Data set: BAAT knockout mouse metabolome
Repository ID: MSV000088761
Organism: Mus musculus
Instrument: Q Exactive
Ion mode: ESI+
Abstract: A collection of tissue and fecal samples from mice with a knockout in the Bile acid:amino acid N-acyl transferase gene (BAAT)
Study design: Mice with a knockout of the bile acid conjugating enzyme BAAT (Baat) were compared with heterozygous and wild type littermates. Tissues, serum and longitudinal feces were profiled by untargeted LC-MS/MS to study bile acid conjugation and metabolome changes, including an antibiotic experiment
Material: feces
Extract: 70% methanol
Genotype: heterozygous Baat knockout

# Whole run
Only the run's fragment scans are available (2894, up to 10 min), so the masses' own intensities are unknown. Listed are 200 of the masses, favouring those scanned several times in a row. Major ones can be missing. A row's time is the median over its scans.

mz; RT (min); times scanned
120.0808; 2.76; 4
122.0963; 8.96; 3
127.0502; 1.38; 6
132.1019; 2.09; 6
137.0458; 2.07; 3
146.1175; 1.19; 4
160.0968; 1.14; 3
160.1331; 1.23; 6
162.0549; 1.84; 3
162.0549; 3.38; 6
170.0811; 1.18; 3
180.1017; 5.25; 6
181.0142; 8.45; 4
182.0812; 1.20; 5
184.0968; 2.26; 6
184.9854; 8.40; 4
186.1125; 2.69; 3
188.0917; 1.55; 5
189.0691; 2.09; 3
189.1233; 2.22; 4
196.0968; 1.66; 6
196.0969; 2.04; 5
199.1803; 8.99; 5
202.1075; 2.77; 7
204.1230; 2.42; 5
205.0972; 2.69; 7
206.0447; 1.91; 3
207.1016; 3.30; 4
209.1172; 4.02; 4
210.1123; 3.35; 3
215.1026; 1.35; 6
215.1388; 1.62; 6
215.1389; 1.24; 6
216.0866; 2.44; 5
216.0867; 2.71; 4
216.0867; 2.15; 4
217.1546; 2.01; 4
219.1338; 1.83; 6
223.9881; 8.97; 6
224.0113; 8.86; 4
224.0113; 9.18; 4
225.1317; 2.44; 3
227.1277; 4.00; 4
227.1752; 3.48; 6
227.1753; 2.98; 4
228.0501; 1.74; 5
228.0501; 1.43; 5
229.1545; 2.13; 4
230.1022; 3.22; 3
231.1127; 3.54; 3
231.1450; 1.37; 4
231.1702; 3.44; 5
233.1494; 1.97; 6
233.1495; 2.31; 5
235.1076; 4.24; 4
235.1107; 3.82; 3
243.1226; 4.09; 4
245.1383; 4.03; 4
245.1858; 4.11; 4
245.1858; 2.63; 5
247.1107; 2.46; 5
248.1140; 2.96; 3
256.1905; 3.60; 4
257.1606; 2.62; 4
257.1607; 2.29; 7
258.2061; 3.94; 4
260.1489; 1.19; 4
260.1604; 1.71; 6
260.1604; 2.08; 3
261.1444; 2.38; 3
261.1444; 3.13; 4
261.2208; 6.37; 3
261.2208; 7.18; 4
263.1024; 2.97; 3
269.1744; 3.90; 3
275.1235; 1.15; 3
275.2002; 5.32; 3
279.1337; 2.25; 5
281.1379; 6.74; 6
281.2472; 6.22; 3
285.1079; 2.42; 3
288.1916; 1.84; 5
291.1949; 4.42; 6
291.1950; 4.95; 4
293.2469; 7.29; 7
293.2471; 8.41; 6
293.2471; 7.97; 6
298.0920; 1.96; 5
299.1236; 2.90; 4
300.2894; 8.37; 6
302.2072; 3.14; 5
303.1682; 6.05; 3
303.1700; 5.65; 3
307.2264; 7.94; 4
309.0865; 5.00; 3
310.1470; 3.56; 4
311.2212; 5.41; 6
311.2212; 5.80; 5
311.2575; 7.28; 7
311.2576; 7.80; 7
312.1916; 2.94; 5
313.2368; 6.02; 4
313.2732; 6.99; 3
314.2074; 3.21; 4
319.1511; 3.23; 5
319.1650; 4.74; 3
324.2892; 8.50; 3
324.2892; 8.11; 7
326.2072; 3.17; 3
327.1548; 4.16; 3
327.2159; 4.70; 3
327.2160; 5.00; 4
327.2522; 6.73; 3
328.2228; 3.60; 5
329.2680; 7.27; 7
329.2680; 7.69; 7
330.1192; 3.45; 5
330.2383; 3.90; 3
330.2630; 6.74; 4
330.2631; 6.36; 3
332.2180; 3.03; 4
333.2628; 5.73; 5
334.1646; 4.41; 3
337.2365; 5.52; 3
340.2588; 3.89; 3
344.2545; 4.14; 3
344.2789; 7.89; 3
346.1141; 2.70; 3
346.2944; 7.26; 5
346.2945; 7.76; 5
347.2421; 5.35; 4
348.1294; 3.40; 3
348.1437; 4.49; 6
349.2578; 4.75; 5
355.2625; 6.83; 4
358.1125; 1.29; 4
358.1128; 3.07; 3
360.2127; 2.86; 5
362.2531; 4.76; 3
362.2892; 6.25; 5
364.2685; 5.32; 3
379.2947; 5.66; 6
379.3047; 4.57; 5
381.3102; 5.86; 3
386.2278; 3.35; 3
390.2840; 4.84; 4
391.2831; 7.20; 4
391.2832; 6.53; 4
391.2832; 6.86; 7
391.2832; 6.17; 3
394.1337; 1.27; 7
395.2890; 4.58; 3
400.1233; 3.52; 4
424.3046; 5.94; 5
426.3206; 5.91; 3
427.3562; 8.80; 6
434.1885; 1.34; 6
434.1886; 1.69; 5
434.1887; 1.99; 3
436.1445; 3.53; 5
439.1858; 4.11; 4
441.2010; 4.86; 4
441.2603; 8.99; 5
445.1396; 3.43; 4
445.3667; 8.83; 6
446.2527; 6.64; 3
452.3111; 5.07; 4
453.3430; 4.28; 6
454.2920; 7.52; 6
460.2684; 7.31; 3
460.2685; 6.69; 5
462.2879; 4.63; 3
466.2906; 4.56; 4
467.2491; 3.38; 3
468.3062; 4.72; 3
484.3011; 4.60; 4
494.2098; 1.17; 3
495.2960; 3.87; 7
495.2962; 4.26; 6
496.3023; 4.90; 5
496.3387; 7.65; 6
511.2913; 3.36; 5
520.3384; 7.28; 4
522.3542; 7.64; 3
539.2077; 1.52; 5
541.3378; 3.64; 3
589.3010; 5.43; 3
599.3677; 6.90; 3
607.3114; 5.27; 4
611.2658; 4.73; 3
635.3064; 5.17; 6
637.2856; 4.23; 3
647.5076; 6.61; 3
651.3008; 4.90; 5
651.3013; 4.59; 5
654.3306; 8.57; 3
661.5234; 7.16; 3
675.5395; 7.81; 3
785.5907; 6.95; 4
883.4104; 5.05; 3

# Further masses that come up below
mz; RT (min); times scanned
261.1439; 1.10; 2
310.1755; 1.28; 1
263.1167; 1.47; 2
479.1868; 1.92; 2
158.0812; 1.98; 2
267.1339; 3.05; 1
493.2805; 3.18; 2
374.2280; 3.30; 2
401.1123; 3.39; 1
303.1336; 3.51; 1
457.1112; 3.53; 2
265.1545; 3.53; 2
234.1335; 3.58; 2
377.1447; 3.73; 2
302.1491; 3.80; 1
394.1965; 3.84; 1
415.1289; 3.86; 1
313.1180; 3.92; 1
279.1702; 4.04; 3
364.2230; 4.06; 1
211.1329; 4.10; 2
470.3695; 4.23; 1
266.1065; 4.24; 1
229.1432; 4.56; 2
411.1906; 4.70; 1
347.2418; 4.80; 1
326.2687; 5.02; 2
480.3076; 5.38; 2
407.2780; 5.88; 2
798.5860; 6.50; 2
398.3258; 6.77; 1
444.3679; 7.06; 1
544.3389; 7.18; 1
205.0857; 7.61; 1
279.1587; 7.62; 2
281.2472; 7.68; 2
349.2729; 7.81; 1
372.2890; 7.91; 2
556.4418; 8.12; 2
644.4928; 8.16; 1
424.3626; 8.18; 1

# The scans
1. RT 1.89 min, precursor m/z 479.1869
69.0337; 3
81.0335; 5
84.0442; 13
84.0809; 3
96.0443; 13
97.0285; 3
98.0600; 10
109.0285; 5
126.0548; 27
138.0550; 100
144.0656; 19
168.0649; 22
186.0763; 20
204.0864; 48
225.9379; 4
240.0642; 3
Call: Likely (NAG)(NAM)-None, CC(=O)NC1C(OC2C(CO)OC(O)C(NC(C)=O)C2OC(C)C(=O)O)OC(CO)C(O)C1O or a close isomer (C19H32N2O13, [M+H-H2O]+). Class: Organooxygen compounds.
Annotated peaks:
- 81.0335 C5H5O+
- 84.0442 C4H6NO+
- 96.0443 C5H6NO+
- 98.0600 C5H8NO+
- 109.0285 C6H5O2+
- 126.0548 C6H8NO2+
- 138.0550 C7H8NO2+
- 144.0656 C6H10NO3+
- 168.0649 C8H10NO3+
- 186.0763 C8H12NO4+
- 204.0864 C8H14NO5+
Candidates, with the chance of each:
- 48% (NAG)(NAM)-None, CC(=O)NC1C(OC2C(CO)OC(O)C(NC(C)=O)C2OC(C)C(=O)O)OC(CO)C(O)C1O as [M+H-H2O]+
- 7% (NAG)(anNAM)-None, CC(=O)NC1C(OC2C3COC(O3)C(NC(C)=O)C2OC(C)C(=O)O)OC(CO)C(O)C1O as [M+H]+
- 7% beta-MurNAc-(1->4)-GlcpNAc, CC(=O)NC1C(O)OC(CO)C(OC2OC(CO)C(O)C(OC(C)C(=O)O)C2NC(C)=O)C1O as [M+H-H2O]+
- 3% CC(=O)NC1C(OC(=O)C(C)OC2C(O)C(CO)OC(O)C2NC(C)=O)OC(CO)C(O)C1O as [M+H-H2O]+
- 35% something else

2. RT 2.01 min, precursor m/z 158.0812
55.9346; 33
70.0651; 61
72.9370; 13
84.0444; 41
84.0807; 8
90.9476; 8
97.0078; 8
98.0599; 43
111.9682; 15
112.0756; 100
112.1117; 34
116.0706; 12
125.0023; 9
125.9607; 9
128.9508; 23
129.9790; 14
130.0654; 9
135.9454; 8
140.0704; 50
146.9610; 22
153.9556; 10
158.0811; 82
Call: [M+H]+ of C7H11NO3, probably N-acetylproline, CC(=O)N1CCCC1C(=O)O. Class: Carboxylic acids and derivatives.
Annotated peaks:
- 70.0651 C4H8N+ pyrrolinium (proline/pyrrolidine immonium)
- 84.0444 C4H6NO+ loss of C3H6O2
- 84.0807 C5H10N+ loss of C2H2O3
- 98.0599 C5H8NO+ loss of C2H4O2
- 112.0756 C6H10NO+ loss of CH2O2
- 116.0706 C5H10NO2+ loss of C2H2O
- 140.0704 C7H10NO2+ loss of H2O
- 158.0811 C7H12NO3+ precursor
Candidates for C7H11NO3 [M+H]+, with the chance of each:
- 80% N-acetylproline, CC(=O)N1CCCC1C(=O)O
- 20% something else

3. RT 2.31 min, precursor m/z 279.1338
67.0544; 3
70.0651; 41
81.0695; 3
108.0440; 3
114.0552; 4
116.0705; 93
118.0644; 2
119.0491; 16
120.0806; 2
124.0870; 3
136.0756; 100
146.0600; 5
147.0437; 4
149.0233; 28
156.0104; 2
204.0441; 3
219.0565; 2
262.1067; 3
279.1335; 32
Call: [M+H]+, C14H18N2O4, NC(Cc1ccc(O)cc1)C(=O)N1CCCC1C(=O)O, tyrosyl-proline [level 2].
Annotated peaks:
- 70.0651 C4H8N+ pyrrolinium (proline/pyrrolidine immonium)
- 114.0552 C5H8NO2+
- 116.0705 C5H10NO2+
- 119.0491 C8H7O+
- 136.0756 C8H10NO+ tyrosine immonium
- 147.0437 C9H7O2+
- 149.0233 C8H5O3+
- 262.1067 C14H16NO4+ loss of NH3
- 279.1335 C14H19N2O4+ precursor

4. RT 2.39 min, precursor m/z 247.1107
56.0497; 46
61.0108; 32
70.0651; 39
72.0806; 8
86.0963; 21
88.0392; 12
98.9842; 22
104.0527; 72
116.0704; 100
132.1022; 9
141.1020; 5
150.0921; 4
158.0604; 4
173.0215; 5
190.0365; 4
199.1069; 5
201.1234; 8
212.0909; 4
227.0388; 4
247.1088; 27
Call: Likely Methionylproline, CSCCC(N)C(=O)N1CCCC1C(=O)O or a close isomer (C10H18N2O3S, [M+H]+).
Annotated peaks:
- 56.0497 C3H6N+
- 61.0108 C2H5S+
- 70.0651 C4H8N+
- 72.0806 C4H10N+
- 86.0963 C5H12N+
- 88.0392 C3H6NO2+
- 104.0527 C4H10NS+
- 116.0704 C5H10NO2+
- 132.1022 C6H14NO2+
- 141.1020 C7H13N2O+
- 150.0921 C9H12NO+
- 199.1069 C9H15N2O3+ loss of CH4S
- 201.1234 C9H17N2O3+ loss of CH2S
- 247.1088 C10H19N2O3S+ precursor

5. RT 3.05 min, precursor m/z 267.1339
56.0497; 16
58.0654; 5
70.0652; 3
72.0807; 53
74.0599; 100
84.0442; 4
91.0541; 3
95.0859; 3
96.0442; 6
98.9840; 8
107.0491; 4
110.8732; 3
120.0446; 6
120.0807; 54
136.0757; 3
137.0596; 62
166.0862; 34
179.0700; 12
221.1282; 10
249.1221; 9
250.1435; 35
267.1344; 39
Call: C13H18N2O4, [M+H]+: H-Thr-Phe-OH or an isomer (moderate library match). c1ccccc1CC(NC(=O)C(N)C(C)O)C(=O)O.
Annotated peaks:
- 56.0497 C3H6N+
- 58.0654 C3H8N+
- 70.0652 C4H8N+
- 72.0807 C4H10N+
- 74.0599 C3H8NO+
- 84.0442 C4H6NO+
- 91.0541 C7H7+
- 96.0442 C5H6NO+
- 120.0807 C8H10N+
- 136.0757 C8H10NO+
- 137.0596 C8H9O2+
- 166.0862 C9H12NO2+
- 179.0700 C10H11O3+ loss of C3H8N2O
- 221.1282 C12H17N2O2+ loss of CH2O2
- 249.1221 C13H17N2O3+ loss of H2O
- 267.1344 C13H19N2O4+ precursor

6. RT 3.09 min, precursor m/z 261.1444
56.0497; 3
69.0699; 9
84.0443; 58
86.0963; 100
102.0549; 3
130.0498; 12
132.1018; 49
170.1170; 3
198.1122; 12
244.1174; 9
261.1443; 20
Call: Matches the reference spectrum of gamma-Glutamylleucine. Formula C11H20N2O5, ion [M+H]+, structure CC(C)CC(NC(=O)CCC(N)C(=O)O)C(=O)O. No standard was run, so an isomer is possible.
Annotated peaks:
- 56.0497 C3H6N+
- 84.0443 C4H6NO+
- 86.0963 C5H12N+
- 102.0549 C4H8NO2+
- 130.0498 C5H8NO3+
- 132.1018 C6H14NO2+
- 170.1170 C9H16NO2+ loss of C2H5NO3
- 198.1122 C10H16NO3+ loss of CH5NO2
- 244.1174 C11H18NO5+ loss of NH3
- 261.1443 C11H21N2O5+ precursor

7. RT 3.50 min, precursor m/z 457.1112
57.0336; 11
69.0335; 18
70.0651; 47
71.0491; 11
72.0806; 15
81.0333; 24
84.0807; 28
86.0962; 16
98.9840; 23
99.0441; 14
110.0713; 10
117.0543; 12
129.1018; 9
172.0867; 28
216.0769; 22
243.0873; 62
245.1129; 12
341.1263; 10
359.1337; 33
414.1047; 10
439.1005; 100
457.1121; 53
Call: [M+H]+ of C17H21N4O9P. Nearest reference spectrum flavin mononucleotide, Cc1cc2nc3c(=O)[nH]c(=O)nc-3n(CC(O)C(O)C(O)COP(=O)(O)O)c2cc1C; the fit is partial, so an isomer is as likely.
Annotated peaks:
- 57.0336 C3H5O+
- 69.0335 C4H5O+
- 70.0651 C4H8N+
- 71.0491 C4H7O+
- 72.0806 C4H10N+
- 81.0333 C5H5O+
- 84.0807 C5H10N+
- 98.9840 H4O4P+
- 99.0441 C5H7O2+
- 117.0543 C5H9O3+
- 172.0867 C10H10N3+
- 216.0769 C11H10N3O2+
- 243.0873 C12H11N4O2+
- 341.1263 C15H22N2O5P+
- 359.1337 C17H19N4O5+ loss of H3PO4
- 414.1047 C16H21N3O8P+ loss of HNCO
- 439.1005 C17H20N4O8P+ loss of H2O
- 457.1121 C17H22N4O9P+ precursor

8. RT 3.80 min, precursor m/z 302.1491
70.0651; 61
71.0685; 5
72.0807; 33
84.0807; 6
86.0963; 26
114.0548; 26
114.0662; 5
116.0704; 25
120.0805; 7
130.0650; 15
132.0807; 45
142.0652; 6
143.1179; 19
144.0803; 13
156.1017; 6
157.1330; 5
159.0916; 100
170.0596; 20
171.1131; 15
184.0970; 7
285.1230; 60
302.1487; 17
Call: Likely trp-pro, NC(Cc1c[nH]c2ccccc12)C(=O)N1CCCC1C(=O)O or a close isomer (C16H19N3O3, [M+H]+).
Annotated peaks:
- 70.0651 C4H8N+
- 72.0807 C4H10N+
- 84.0807 C5H10N+
- 86.0963 C5H12N+
- 114.0548 C5H8NO2+
- 114.0662 C4H8N3O+
- 116.0704 C5H10NO2+
- 120.0805 C8H10N+
- 130.0650 C9H8N+
- 132.0807 C9H10N+
- 142.0652 C10H8N+
- 143.1179 C7H15N2O+
- 144.0803 C10H10N+
- 156.1017 C8H14NO2+
- 159.0916 C10H11N2+
- 170.0596 C11H8NO+
- 171.1131 C8H15N2O2+
- 184.0970 C9H14NO3+
- 285.1230 C16H17N2O3+ loss of NH3
- 302.1487 C16H20N3O3+ precursor

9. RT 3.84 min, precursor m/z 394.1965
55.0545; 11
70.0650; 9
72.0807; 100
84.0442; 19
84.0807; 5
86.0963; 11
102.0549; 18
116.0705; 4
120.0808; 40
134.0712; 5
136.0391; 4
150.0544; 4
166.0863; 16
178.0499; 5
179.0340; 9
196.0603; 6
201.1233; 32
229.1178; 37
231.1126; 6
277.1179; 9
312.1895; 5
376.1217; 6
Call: Tentatively Val-Glu-Phe, CC(C)C(N)C(=O)NC(CCC(=O)O)C(=O)NC(Cc1ccccc1)C(=O)O or a related isomer (C19H27N3O6, [M+H]+).
Annotated peaks:
- 55.0545 C4H7+
- 70.0650 C4H8N+
- 72.0807 C4H10N+
- 84.0442 C4H6NO+
- 84.0807 C5H10N+
- 86.0963 C5H12N+
- 102.0549 C4H8NO2+
- 116.0705 C5H10NO2+
- 120.0808 C8H10N+
- 134.0712 C7H8N3+
- 136.0391 C7H6NO2+
- 150.0544 C8H8NO2+
- 166.0863 C9H12NO2+
- 178.0499 C9H8NO3+
- 179.0340 C9H7O4+
- 196.0603 C9H10NO4+
- 201.1233 C9H17N2O3+
- 229.1178 C10H17N2O4+
- 231.1126 C13H15N2O2+
- 277.1179 C14H17N2O4+

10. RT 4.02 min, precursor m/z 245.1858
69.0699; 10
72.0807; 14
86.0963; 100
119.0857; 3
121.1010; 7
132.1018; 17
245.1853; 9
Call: Putatively H-Leu-Ile-OH (C12H24N2O3, [M+H]+): CCC(C)C(NC(=O)C(N)CC(C)C)C(=O)O Regioisomers cannot be ruled out by MS2.
Annotated peaks:
- 69.0699 C5H9+
- 72.0807 C4H10N+
- 86.0963 C5H12N+
- 132.1018 C6H14NO2+
- 245.1853 C12H25N2O3+ precursor

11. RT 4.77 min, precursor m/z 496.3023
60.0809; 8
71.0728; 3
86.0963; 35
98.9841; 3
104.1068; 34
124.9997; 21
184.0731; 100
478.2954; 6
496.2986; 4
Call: [M+H]+ of PC 15:0, C23H46NO8P.
Annotated peaks:
- 60.0809 C3H10N+
- 86.0963 C5H12N+
- 104.1068 C5H14NO+
- 124.9997 C2H6O4P+
- 184.0731 C5H15NO4P+
- 496.2986 C23H47NO8P+ precursor

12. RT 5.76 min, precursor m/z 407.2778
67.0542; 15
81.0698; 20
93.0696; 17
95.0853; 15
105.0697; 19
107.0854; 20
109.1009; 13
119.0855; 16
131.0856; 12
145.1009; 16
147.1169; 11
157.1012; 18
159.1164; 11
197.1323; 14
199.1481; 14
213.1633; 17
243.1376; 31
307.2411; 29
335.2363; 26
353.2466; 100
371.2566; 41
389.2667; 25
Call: Neutral formula C24H38O5 ([M+H]+); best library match 3-alpha-7-beta-12-keto, SMILES CC(CCC(=O)O)C1CCC2C3C(O)CC4CC(O)CCC4(C)C3CC(=O)C12C.
Annotated peaks:
- 81.0698 C6H9+
- 93.0696 C7H9+
- 95.0853 C7H11+
- 105.0697 C8H9+
- 107.0854 C8H11+
- 109.1009 C8H13+
- 119.0855 C9H11+
- 131.0856 C10H11+
- 145.1009 C11H13+
- 147.1169 C11H15+
- 157.1012 C12H13+
- 159.1164 C12H15+
- 197.1323 C15H17+
- 199.1481 C15H19+
- 213.1633 C16H21+
- 307.2411 C23H31+
- 335.2363 C24H31O+
- 353.2466 C24H33O2+ loss of 3 H2O
- 371.2566 C24H35O3+ loss of 2 H2O
- 389.2667 C24H37O4+ loss of H2O

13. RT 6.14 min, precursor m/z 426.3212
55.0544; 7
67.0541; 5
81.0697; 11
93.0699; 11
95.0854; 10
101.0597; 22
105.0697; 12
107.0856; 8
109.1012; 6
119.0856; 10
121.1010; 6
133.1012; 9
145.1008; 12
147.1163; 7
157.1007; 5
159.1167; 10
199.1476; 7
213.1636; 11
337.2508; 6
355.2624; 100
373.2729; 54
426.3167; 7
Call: cholic acid, C24H40O5, [M+NH4]+, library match (level 2). SMILES CC(CCC(=O)O)C1CCC2C3C(O)CC4CC(O)CCC4(C)C3CC(O)C12C.
Annotated peaks:
- 55.0544 C4H7+
- 67.0541 C5H7+
- 81.0697 C6H9+
- 93.0699 C7H9+
- 95.0854 C7H11+
- 101.0597 C5H9O2+
- 105.0697 C8H9+
- 107.0856 C8H11+
- 109.1012 C8H13+
- 119.0856 C9H11+
- 121.1010 C9H13+
- 133.1012 C10H13+
- 145.1008 C11H13+
- 147.1163 C11H15+
- 157.1007 C12H13+
- 159.1167 C12H15+
- 199.1476 C15H19+
- 213.1636 C16H21+
- 355.2624 C24H35O2+
- 373.2729 C24H37O3+ loss of 2 H2O + NH3
- 426.3167 C24H44NO5+ precursor

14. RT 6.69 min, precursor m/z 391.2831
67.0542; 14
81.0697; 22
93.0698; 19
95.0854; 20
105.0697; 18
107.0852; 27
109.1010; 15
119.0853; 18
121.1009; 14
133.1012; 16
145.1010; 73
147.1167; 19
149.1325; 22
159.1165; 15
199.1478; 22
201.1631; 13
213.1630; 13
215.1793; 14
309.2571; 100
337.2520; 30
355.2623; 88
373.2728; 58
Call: [M+H]+ of 12-Ketolithocholic acid (C24H38O4); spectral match. C1(=O)CC2C(CCC3CC(O)CCC32C)C2CCC(C(C)CCC(=O)O)C12C.
Annotated peaks:
- 81.0697 C6H9+
- 93.0698 C7H9+
- 95.0854 C7H11+
- 105.0697 C8H9+
- 107.0852 C8H11+
- 109.1010 C8H13+
- 119.0853 C9H11+
- 121.1009 C9H13+
- 133.1012 C10H13+
- 145.1010 C11H13+
- 147.1167 C11H15+
- 149.1325 C11H17+
- 159.1165 C12H15+
- 199.1478 C15H19+
- 201.1631 C15H21+
- 213.1630 C16H21+
- 215.1793 C16H23+
- 309.2571 C23H33+
- 337.2520 C24H33O+ loss of 3 H2O
- 355.2623 C24H35O2+ loss of 2 H2O
- 373.2728 C24H37O3+ loss of H2O

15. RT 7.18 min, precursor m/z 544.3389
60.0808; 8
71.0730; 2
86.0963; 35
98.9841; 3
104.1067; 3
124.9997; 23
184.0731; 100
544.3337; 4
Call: Fragments are those of a lysophosphatidylcholine. Mass fits LPC 20:4, C28H50NO7P, as [M+H]+. The chain is known only by its carbons and double bonds.
Annotated peaks:
- 60.0808 C3H10N+
- 86.0963 C5H12N+
- 124.9997 C2H6O4P+
- 184.0731 C5H15NO4P+
- 544.3337 C28H51NO7P+ precursor

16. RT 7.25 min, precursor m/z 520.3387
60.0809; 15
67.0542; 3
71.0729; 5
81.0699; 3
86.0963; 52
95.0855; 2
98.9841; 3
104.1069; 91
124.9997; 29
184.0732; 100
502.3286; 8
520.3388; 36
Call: Level 3: LPC 18:2 | C26H50NO7P | [M+H]+. The chain is known only by its carbons and double bonds.
Annotated peaks:
- 60.0809 C3H10N+
- 86.0963 C5H12N+
- 104.1069 C5H14NO+
- 124.9997 C2H6O4P+
- 184.0732 C5H15NO4P+
- 502.3286 C26H49NO6P+ loss of H2O
- 520.3388 C26H51NO7P+ precursor

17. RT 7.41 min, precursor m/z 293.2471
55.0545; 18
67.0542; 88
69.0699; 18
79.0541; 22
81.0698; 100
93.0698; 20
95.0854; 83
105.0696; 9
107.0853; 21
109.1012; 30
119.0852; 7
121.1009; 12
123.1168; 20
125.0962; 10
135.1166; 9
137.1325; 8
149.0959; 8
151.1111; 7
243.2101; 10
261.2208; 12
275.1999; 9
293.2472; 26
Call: Tentatively the lipid FA 18:3 methyl ester (C19H32O2, [M+H]+).
Annotated peaks:
- 55.0545 C4H7+
- 67.0542 C5H7+
- 69.0699 C5H9+
- 79.0541 C6H7+
- 81.0698 C6H9+
- 93.0698 C7H9+
- 95.0854 C7H11+
- 105.0696 C8H9+
- 107.0853 C8H11+
- 109.1012 C8H13+
- 119.0852 C9H11+
- 121.1009 C9H13+
- 123.1168 C9H15+
- 125.0962 C8H13O+
- 135.1166 C10H15+
- 137.1325 C10H17+
- 149.0959 C10H13O+
- 151.1111 C10H15O+
- 243.2101 C18H27+
- 261.2208 C18H29O+ loss of CH4O
- 293.2472 C19H33O2+ precursor

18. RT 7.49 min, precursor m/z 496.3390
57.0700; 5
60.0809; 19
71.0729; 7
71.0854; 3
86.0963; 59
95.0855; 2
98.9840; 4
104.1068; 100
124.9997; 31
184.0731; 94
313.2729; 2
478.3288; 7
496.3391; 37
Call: Fragments are those of a lysophosphatidylcholine. Mass fits LPC 16:0, C24H50NO7P, as [M+H]+.
Annotated peaks:
- 57.0700 C4H9+
- 60.0809 C3H10N+
- 86.0963 C5H12N+
- 104.1068 C5H14NO+
- 124.9997 C2H6O4P+
- 184.0731 C5H15NO4P+
- 478.3288 C24H49NO6P+ loss of H2O
- 496.3391 C24H51NO7P+ precursor

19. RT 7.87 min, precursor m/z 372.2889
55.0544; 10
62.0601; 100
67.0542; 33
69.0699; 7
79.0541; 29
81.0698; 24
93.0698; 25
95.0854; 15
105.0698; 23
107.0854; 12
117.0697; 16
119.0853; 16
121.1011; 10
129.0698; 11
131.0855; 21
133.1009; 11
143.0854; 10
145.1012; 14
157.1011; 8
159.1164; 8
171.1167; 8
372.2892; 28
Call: NAE 22:6, C24H37NO2, [M+H]+; N-acylethanolamine by its class-specific fragments.
Annotated peaks:
- 55.0544 C4H7+
- 62.0601 C2H8NO+
- 67.0542 C5H7+
- 69.0699 C5H9+
- 79.0541 C6H7+
- 81.0698 C6H9+
- 93.0698 C7H9+
- 95.0854 C7H11+
- 105.0698 C8H9+
- 107.0854 C8H11+
- 117.0697 C9H9+
- 119.0853 C9H11+
- 121.1011 C9H13+
- 129.0698 C10H9+
- 131.0855 C10H11+
- 133.1009 C10H13+
- 143.0854 C11H11+
- 145.1012 C11H13+
- 157.1011 C12H13+
- 159.1164 C12H15+
- 171.1167 C13H15+
- 372.2892 C24H38NO2+ precursor

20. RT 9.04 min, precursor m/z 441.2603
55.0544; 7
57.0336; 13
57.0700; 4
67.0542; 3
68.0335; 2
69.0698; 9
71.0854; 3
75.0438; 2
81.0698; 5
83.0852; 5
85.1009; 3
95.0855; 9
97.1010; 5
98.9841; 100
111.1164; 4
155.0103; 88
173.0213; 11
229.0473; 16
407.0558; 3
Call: Tentatively the lipid LPG O-14:1 (C20H41O8P, [M+H]+).
Annotated peaks:
- 55.0544 C4H7+
- 57.0336 C3H5O+
- 57.0700 C4H9+
- 69.0698 C5H9+
- 81.0698 C6H9+
- 83.0852 C6H11+
- 95.0855 C7H11+
- 97.1010 C7H13+
- 98.9841 H4O4P+
- 111.1164 C8H15+
- 155.0103 C3H8O5P+
- 173.0213 C3H10O6P+
- 229.0473 C6H14O7P+

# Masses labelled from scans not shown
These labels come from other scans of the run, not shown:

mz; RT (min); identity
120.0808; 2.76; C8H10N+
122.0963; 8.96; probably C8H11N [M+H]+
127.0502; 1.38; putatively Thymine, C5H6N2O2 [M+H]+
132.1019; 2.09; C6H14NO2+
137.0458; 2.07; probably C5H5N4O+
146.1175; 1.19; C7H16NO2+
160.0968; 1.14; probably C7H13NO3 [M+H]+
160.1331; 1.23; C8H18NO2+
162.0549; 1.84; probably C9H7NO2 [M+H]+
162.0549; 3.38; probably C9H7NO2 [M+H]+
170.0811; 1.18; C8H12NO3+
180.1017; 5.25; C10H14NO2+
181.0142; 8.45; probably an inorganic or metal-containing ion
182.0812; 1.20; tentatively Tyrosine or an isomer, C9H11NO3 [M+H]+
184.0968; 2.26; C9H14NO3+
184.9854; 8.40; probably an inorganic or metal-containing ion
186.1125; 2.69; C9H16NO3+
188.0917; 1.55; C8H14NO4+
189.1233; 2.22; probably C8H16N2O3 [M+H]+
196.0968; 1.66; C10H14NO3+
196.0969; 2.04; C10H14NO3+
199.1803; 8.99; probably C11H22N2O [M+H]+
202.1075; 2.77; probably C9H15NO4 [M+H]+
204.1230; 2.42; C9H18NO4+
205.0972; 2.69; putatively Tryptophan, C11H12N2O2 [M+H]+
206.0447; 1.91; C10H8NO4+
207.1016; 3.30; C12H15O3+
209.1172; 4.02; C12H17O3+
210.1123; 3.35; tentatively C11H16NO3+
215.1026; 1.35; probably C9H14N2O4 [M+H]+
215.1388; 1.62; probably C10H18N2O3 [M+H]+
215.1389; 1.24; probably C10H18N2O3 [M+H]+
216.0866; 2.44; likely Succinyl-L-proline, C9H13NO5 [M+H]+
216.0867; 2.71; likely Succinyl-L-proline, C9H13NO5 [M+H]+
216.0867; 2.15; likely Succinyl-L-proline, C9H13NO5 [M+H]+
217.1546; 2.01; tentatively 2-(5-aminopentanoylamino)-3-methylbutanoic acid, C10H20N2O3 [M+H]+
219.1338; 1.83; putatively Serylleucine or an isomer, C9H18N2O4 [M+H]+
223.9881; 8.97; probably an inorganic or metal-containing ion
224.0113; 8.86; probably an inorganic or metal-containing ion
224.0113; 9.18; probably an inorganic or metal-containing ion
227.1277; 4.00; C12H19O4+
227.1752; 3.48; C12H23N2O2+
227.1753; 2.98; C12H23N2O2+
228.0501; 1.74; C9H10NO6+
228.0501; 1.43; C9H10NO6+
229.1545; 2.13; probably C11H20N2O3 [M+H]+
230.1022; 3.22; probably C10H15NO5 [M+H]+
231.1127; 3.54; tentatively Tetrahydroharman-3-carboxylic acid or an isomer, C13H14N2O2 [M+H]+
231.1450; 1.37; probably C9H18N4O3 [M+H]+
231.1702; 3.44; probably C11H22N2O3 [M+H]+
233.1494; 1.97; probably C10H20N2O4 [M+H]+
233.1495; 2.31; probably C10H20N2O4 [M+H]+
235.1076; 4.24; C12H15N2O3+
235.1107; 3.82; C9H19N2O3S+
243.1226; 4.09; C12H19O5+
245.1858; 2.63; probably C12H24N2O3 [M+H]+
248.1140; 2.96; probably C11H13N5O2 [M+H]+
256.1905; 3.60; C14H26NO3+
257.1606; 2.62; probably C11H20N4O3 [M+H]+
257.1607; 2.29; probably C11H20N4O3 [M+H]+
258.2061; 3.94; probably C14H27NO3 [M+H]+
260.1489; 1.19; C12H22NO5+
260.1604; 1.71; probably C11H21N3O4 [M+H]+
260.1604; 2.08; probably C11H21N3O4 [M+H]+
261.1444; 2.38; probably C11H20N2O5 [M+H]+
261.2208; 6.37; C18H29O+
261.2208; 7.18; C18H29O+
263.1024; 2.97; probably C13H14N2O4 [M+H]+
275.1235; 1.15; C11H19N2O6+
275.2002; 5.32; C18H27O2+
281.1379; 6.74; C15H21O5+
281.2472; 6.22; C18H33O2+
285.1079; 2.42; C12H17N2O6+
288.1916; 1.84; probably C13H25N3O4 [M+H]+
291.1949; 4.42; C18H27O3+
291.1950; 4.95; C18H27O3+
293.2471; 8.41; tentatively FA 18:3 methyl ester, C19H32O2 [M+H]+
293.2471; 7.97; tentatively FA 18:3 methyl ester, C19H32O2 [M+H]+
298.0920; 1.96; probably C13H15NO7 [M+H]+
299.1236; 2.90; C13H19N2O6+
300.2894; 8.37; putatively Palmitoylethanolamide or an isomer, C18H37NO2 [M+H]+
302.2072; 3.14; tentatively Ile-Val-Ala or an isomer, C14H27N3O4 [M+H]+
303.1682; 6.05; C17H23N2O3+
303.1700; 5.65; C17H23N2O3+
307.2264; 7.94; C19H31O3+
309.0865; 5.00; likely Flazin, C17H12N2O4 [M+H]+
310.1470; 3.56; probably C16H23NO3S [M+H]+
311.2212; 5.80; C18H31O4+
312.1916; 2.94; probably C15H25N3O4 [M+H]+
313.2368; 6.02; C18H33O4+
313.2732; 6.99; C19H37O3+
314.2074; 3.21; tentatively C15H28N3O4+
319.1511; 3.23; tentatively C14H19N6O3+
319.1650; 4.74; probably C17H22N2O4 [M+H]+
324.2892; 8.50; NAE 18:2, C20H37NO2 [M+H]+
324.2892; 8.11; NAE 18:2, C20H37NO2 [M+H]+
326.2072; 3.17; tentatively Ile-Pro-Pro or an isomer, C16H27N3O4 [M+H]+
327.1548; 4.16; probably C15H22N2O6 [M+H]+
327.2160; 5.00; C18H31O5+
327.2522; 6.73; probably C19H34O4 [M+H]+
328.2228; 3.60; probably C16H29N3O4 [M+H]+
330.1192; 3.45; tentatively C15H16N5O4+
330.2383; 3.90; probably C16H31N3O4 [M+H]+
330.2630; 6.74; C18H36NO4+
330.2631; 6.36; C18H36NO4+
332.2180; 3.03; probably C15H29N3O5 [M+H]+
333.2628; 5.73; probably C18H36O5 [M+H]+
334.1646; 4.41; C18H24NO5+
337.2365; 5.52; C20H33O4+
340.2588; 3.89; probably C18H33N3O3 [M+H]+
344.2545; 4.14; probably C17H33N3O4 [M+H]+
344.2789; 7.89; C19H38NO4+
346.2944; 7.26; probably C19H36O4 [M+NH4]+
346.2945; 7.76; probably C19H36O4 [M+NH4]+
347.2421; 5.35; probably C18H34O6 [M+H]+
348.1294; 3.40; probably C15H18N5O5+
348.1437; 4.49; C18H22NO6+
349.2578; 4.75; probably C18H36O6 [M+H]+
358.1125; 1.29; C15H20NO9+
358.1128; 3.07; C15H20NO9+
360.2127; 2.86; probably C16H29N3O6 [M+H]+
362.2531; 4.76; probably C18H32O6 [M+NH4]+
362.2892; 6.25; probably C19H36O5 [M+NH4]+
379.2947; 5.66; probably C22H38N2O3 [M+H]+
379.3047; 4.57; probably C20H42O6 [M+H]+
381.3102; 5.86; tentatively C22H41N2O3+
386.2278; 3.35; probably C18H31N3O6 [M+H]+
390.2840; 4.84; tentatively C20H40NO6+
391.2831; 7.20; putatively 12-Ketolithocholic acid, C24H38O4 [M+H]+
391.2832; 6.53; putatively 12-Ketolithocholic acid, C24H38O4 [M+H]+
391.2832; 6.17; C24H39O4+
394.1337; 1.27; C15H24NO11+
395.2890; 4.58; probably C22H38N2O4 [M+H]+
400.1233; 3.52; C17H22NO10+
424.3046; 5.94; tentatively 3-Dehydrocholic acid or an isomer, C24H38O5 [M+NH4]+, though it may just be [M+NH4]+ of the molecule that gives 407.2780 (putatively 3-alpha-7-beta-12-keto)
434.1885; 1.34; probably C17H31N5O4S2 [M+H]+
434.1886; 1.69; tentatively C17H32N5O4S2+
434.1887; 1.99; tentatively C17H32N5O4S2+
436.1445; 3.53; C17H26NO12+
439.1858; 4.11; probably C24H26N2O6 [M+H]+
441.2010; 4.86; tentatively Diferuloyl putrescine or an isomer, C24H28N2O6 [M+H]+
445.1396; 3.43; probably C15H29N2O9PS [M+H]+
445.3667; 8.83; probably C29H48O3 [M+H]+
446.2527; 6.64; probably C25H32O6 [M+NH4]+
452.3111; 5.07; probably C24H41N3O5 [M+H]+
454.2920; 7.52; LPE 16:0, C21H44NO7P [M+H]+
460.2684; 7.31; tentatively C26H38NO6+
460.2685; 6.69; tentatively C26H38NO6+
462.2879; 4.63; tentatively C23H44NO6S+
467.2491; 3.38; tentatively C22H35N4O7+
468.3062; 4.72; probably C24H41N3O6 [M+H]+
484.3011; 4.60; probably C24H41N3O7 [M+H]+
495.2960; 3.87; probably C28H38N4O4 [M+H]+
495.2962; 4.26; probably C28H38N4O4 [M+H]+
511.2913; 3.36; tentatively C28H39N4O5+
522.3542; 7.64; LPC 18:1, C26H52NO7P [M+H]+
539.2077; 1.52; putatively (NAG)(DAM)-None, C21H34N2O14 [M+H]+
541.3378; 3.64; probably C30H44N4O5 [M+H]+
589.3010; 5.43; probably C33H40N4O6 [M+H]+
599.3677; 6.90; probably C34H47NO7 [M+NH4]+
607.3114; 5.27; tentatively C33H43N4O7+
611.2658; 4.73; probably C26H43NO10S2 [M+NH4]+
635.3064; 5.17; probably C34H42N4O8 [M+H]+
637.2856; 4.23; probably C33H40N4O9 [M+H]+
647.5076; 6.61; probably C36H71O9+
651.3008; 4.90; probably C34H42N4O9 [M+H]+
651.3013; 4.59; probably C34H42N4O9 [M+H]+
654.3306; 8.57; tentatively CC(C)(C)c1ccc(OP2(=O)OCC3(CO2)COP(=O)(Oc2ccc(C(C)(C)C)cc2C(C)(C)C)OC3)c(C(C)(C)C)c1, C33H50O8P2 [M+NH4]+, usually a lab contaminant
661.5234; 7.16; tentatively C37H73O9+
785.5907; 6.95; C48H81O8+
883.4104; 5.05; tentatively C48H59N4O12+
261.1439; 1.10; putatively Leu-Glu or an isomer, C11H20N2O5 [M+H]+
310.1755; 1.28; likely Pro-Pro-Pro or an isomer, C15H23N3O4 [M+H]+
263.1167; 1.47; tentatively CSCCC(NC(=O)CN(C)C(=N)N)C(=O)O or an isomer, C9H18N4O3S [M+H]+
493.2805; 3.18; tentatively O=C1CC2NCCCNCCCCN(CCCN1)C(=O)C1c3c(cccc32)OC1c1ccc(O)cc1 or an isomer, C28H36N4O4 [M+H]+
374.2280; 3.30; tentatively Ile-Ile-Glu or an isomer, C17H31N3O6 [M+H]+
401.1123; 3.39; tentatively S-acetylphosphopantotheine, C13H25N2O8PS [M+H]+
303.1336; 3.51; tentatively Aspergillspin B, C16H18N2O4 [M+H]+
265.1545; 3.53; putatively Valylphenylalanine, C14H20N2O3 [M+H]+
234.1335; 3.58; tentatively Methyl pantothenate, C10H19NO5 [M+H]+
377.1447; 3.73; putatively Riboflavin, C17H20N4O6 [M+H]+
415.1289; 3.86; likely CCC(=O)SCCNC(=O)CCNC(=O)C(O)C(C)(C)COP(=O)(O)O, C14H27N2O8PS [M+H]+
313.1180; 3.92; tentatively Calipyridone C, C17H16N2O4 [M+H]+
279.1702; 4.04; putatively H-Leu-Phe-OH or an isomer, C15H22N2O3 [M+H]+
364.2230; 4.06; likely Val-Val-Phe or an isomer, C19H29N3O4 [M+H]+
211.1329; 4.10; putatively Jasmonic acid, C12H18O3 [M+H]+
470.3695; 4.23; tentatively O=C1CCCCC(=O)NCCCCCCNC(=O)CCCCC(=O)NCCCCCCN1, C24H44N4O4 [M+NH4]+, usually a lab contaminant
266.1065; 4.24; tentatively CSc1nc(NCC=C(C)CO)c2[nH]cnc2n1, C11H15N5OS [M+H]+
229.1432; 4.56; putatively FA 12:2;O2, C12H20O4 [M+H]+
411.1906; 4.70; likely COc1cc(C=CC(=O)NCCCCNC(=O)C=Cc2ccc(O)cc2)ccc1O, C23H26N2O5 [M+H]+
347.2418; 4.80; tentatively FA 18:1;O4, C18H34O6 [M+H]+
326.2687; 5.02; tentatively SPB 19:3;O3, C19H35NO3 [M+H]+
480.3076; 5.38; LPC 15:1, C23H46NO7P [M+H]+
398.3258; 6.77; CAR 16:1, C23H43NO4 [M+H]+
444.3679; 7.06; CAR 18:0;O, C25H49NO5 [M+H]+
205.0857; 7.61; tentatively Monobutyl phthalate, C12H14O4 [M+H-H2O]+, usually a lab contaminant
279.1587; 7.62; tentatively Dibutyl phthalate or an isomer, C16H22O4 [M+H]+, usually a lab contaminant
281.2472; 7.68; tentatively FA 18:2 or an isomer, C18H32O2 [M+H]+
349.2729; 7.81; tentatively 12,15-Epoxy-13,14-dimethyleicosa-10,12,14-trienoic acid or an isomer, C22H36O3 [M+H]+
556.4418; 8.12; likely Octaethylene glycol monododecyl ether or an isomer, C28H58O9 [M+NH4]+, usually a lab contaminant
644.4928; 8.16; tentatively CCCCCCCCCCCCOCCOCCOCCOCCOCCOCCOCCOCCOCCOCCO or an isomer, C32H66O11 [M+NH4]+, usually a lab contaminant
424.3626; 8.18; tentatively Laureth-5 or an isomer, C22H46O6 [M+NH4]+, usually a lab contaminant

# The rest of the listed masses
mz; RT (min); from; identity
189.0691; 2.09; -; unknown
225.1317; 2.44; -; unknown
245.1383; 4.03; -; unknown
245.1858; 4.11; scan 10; putatively H-Leu-Ile-OH or an isomer, C12H24N2O3 [M+H]+
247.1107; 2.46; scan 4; likely Methionylproline or an isomer, C10H18N2O3S [M+H]+
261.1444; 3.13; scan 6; putatively gamma-Glutamylleucine or an isomer, C11H20N2O5 [M+H]+
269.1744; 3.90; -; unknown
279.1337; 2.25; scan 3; putatively tyrosyl-proline, C14H18N2O4 [M+H]+
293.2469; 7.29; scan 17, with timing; tentatively FA 18:3 methyl ester, C19H32O2 [M+H]+, though it may just be [M+H-2H2O]+ of the molecule that gives 346.2944 (C19H36O4)
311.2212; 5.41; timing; probably [M+H-2H2O]+ of the molecule that gives 347.2421 (C18H34O6)
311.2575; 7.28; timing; probably [M+H-H2O]+ of the molecule that gives 346.2944 (C19H36O4)
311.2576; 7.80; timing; probably [M+H-H2O]+ of the molecule that gives 346.2945 (C19H36O4)
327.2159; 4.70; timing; probably [M+H-H2O]+ of the molecule that gives 362.2531 (C18H32O6)
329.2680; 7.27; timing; probably [M+H]+ of the molecule that gives 346.2944 (C19H36O4)
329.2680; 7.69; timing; probably [M+H]+ of the molecule that gives 346.2945 (C19H36O4)
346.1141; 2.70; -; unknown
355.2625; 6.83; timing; probably [M+H-2H2O]+ of the molecule that gives 391.2832 (putatively 12-Ketolithocholic acid)
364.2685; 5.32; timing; probably [M+NH4]+ of the molecule that gives 347.2421 (C18H34O6)
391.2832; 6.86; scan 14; putatively 12-Ketolithocholic acid, C24H38O4 [M+H]+
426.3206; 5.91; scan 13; putatively cholic acid, C24H40O5 [M+NH4]+
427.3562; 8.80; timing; probably [M+H-H2O]+ of the molecule that gives 445.3667 (C29H48O3)
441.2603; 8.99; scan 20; tentatively LPG O-14:1, C20H41O8P [M+H]+
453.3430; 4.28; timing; probably [M+H]+ of the molecule that gives 470.3695 (tentatively O=C1CCCCC(=O)NCCCCCCNC(=O)CCCCC(=O)NCCCCCCN1), usually a lab contaminant
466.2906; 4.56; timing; probably [M+H-H2O]+ of the molecule that gives 484.3011 (C24H41N3O7)
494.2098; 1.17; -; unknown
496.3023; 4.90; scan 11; PC 15:0, C23H46NO8P [M+H]+
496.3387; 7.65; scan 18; LPC 16:0, C24H50NO7P [M+H]+
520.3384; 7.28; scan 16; LPC 18:2, C26H50NO7P [M+H]+
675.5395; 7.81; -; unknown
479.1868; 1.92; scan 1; likely (NAG)(NAM)-None or an isomer, C19H32N2O13 [M+H-H2O]+
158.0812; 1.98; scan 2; likely N-acetylproline, C7H11NO3 [M+H]+
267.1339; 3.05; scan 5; tentatively H-Thr-Phe-OH or an isomer, C13H18N2O4 [M+H]+
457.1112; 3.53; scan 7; tentatively flavin mononucleotide or an isomer, C17H21N4O9P [M+H]+
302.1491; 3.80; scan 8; likely trp-pro or an isomer, C16H19N3O3 [M+H]+
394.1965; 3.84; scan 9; tentatively Val-Glu-Phe or an isomer, C19H27N3O6 [M+H]+
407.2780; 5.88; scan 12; putatively 3-alpha-7-beta-12-keto, C24H38O5 [M+H]+
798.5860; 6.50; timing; probably [2M+NH4]+ of the molecule that gives 391.2832 (putatively 12-Ketolithocholic acid)
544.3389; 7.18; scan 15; LPC 20:4, C28H50NO7P [M+H]+
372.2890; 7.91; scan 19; NAE 22:6, C24H37NO2 [M+H]+

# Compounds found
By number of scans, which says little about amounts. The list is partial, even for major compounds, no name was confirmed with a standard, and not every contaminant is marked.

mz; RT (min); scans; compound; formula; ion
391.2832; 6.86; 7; putatively 12-Ketolithocholic acid; C24H38O4; [M+H]+
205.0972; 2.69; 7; putatively Tryptophan; C11H12N2O2; [M+H]+
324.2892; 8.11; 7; NAE 18:2; C20H37NO2; [M+H]+
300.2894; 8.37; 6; putatively Palmitoylethanolamide or an isomer; C18H37NO2; [M+H]+
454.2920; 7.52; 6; LPE 16:0; C21H44NO7P; [M+H]+
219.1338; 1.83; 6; putatively Serylleucine or an isomer; C9H18N2O4; [M+H]+
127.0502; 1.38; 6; putatively Thymine; C5H6N2O2; [M+H]+
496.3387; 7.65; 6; LPC 16:0; C24H50NO7P; [M+H]+
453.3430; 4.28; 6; tentatively O=C1CCCCC(=O)NCCCCCCNC(=O)CCCCC(=O)NCCCCCCN1, usually a lab contaminant; C24H44N4O4; probably [M+H]+
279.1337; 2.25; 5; putatively tyrosyl-proline; C14H18N2O4; [M+H]+
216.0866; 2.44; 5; likely Succinyl-L-proline; C9H13NO5; [M+H]+
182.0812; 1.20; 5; tentatively Tyrosine or an isomer; C9H11NO3; [M+H]+
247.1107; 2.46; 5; likely Methionylproline or an isomer; C10H18N2O3S; [M+H]+
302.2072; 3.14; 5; tentatively Ile-Val-Ala or an isomer; C14H27N3O4; [M+H]+
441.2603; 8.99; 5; tentatively LPG O-14:1; C20H41O8P; [M+H]+
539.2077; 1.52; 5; putatively (NAG)(DAM)-None; C21H34N2O14; [M+H]+
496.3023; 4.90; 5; PC 15:0; C23H46NO8P; [M+H]+
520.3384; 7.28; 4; LPC 18:2; C26H50NO7P; [M+H]+
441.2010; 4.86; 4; tentatively Diferuloyl putrescine or an isomer; C24H28N2O6; [M+H]+
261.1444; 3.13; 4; putatively gamma-Glutamylleucine or an isomer; C11H20N2O5; [M+H]+
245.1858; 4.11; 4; putatively H-Leu-Ile-OH or an isomer; C12H24N2O3; [M+H]+
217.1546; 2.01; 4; tentatively 2-(5-aminopentanoylamino)-3-methylbutanoic acid; C10H20N2O3; [M+H]+
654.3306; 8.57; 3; tentatively CC(C)(C)c1ccc(OP2(=O)OCC3(CO2)COP(=O)(Oc2ccc(C(C)(C)C)cc2C(C)(C)C)OC3)c(C(C)(C)C)c1, usually a lab contaminant; C33H50O8P2; [M+NH4]+
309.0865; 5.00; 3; likely Flazin; C17H12N2O4; [M+H]+
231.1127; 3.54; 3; tentatively Tetrahydroharman-3-carboxylic acid or an isomer; C13H14N2O2; [M+H]+
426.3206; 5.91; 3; putatively cholic acid; C24H40O5; [M+NH4]+
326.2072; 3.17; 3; tentatively Ile-Pro-Pro or an isomer; C16H27N3O4; [M+H]+
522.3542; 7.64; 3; LPC 18:1; C26H52NO7P; [M+H]+
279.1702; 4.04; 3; putatively H-Leu-Phe-OH or an isomer; C15H22N2O3; [M+H]+
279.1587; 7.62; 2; tentatively Dibutyl phthalate or an isomer, usually a lab contaminant; C16H22O4; [M+H]+
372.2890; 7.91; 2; NAE 22:6; C24H37NO2; [M+H]+
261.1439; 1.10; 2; putatively Leu-Glu or an isomer; C11H20N2O5; [M+H]+
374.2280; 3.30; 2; tentatively Ile-Ile-Glu or an isomer; C17H31N3O6; [M+H]+
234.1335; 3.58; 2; tentatively Methyl pantothenate; C10H19NO5; [M+H]+
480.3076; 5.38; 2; LPC 15:1; C23H46NO7P; [M+H]+
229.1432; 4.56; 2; putatively FA 12:2;O2; C12H20O4; [M+H]+
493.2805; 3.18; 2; tentatively O=C1CC2NCCCNCCCCN(CCCN1)C(=O)C1c3c(cccc32)OC1c1ccc(O)cc1 or an isomer; C28H36N4O4; [M+H]+
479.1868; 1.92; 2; likely (NAG)(NAM)-None or an isomer; C19H32N2O13; [M+H-H2O]+
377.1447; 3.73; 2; putatively Riboflavin; C17H20N4O6; [M+H]+
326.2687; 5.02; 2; tentatively SPB 19:3;O3; C19H35NO3; [M+H]+
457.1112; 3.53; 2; tentatively flavin mononucleotide or an isomer; C17H21N4O9P; [M+H]+
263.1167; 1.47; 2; tentatively CSCCC(NC(=O)CN(C)C(=N)N)C(=O)O or an isomer; C9H18N4O3S; [M+H]+
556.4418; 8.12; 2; likely Octaethylene glycol monododecyl ether or an isomer, usually a lab contaminant; C28H58O9; [M+NH4]+
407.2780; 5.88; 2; putatively 3-alpha-7-beta-12-keto; C24H38O5; [M+H]+
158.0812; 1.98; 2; likely N-acetylproline; C7H11NO3; [M+H]+
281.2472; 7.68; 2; tentatively FA 18:2 or an isomer; C18H32O2; [M+H]+
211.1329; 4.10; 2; putatively Jasmonic acid; C12H18O3; [M+H]+
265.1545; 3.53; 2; putatively Valylphenylalanine; C14H20N2O3; [M+H]+
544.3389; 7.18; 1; LPC 20:4; C28H50NO7P; [M+H]+
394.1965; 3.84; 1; tentatively Val-Glu-Phe or an isomer; C19H27N3O6; [M+H]+
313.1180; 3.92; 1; tentatively Calipyridone C; C17H16N2O4; [M+H]+
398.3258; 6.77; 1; CAR 16:1; C23H43NO4; [M+H]+
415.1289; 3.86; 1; likely CCC(=O)SCCNC(=O)CCNC(=O)C(O)C(C)(C)COP(=O)(O)O; C14H27N2O8PS; [M+H]+
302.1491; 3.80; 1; likely trp-pro or an isomer; C16H19N3O3; [M+H]+
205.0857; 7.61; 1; tentatively Monobutyl phthalate, usually a lab contaminant; C12H14O4; [M+H-H2O]+
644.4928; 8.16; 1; tentatively CCCCCCCCCCCCOCCOCCOCCOCCOCCOCCOCCOCCOCCOCCO or an isomer, usually a lab contaminant; C32H66O11; [M+NH4]+
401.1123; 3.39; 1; tentatively S-acetylphosphopantotheine; C13H25N2O8PS; [M+H]+
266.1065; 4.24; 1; tentatively CSc1nc(NCC=C(C)CO)c2[nH]cnc2n1; C11H15N5OS; [M+H]+
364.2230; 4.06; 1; likely Val-Val-Phe or an isomer; C19H29N3O4; [M+H]+
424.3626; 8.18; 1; tentatively Laureth-5 or an isomer, usually a lab contaminant; C22H46O6; [M+NH4]+
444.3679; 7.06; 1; CAR 18:0;O; C25H49NO5; [M+H]+
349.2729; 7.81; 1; tentatively 12,15-Epoxy-13,14-dimethyleicosa-10,12,14-trienoic acid or an isomer; C22H36O3; [M+H]+
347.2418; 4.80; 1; tentatively FA 18:1;O4; C18H34O6; [M+H]+
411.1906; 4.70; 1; likely COc1cc(C=CC(=O)NCCCCNC(=O)C=Cc2ccc(O)cc2)ccc1O; C23H26N2O5; [M+H]+
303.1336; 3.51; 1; tentatively Aspergillspin B; C16H18N2O4; [M+H]+
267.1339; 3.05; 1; tentatively H-Thr-Phe-OH or an isomer; C13H18N2O4; [M+H]+
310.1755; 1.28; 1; likely Pro-Pro-Pro or an isomer; C15H23N3O4; [M+H]+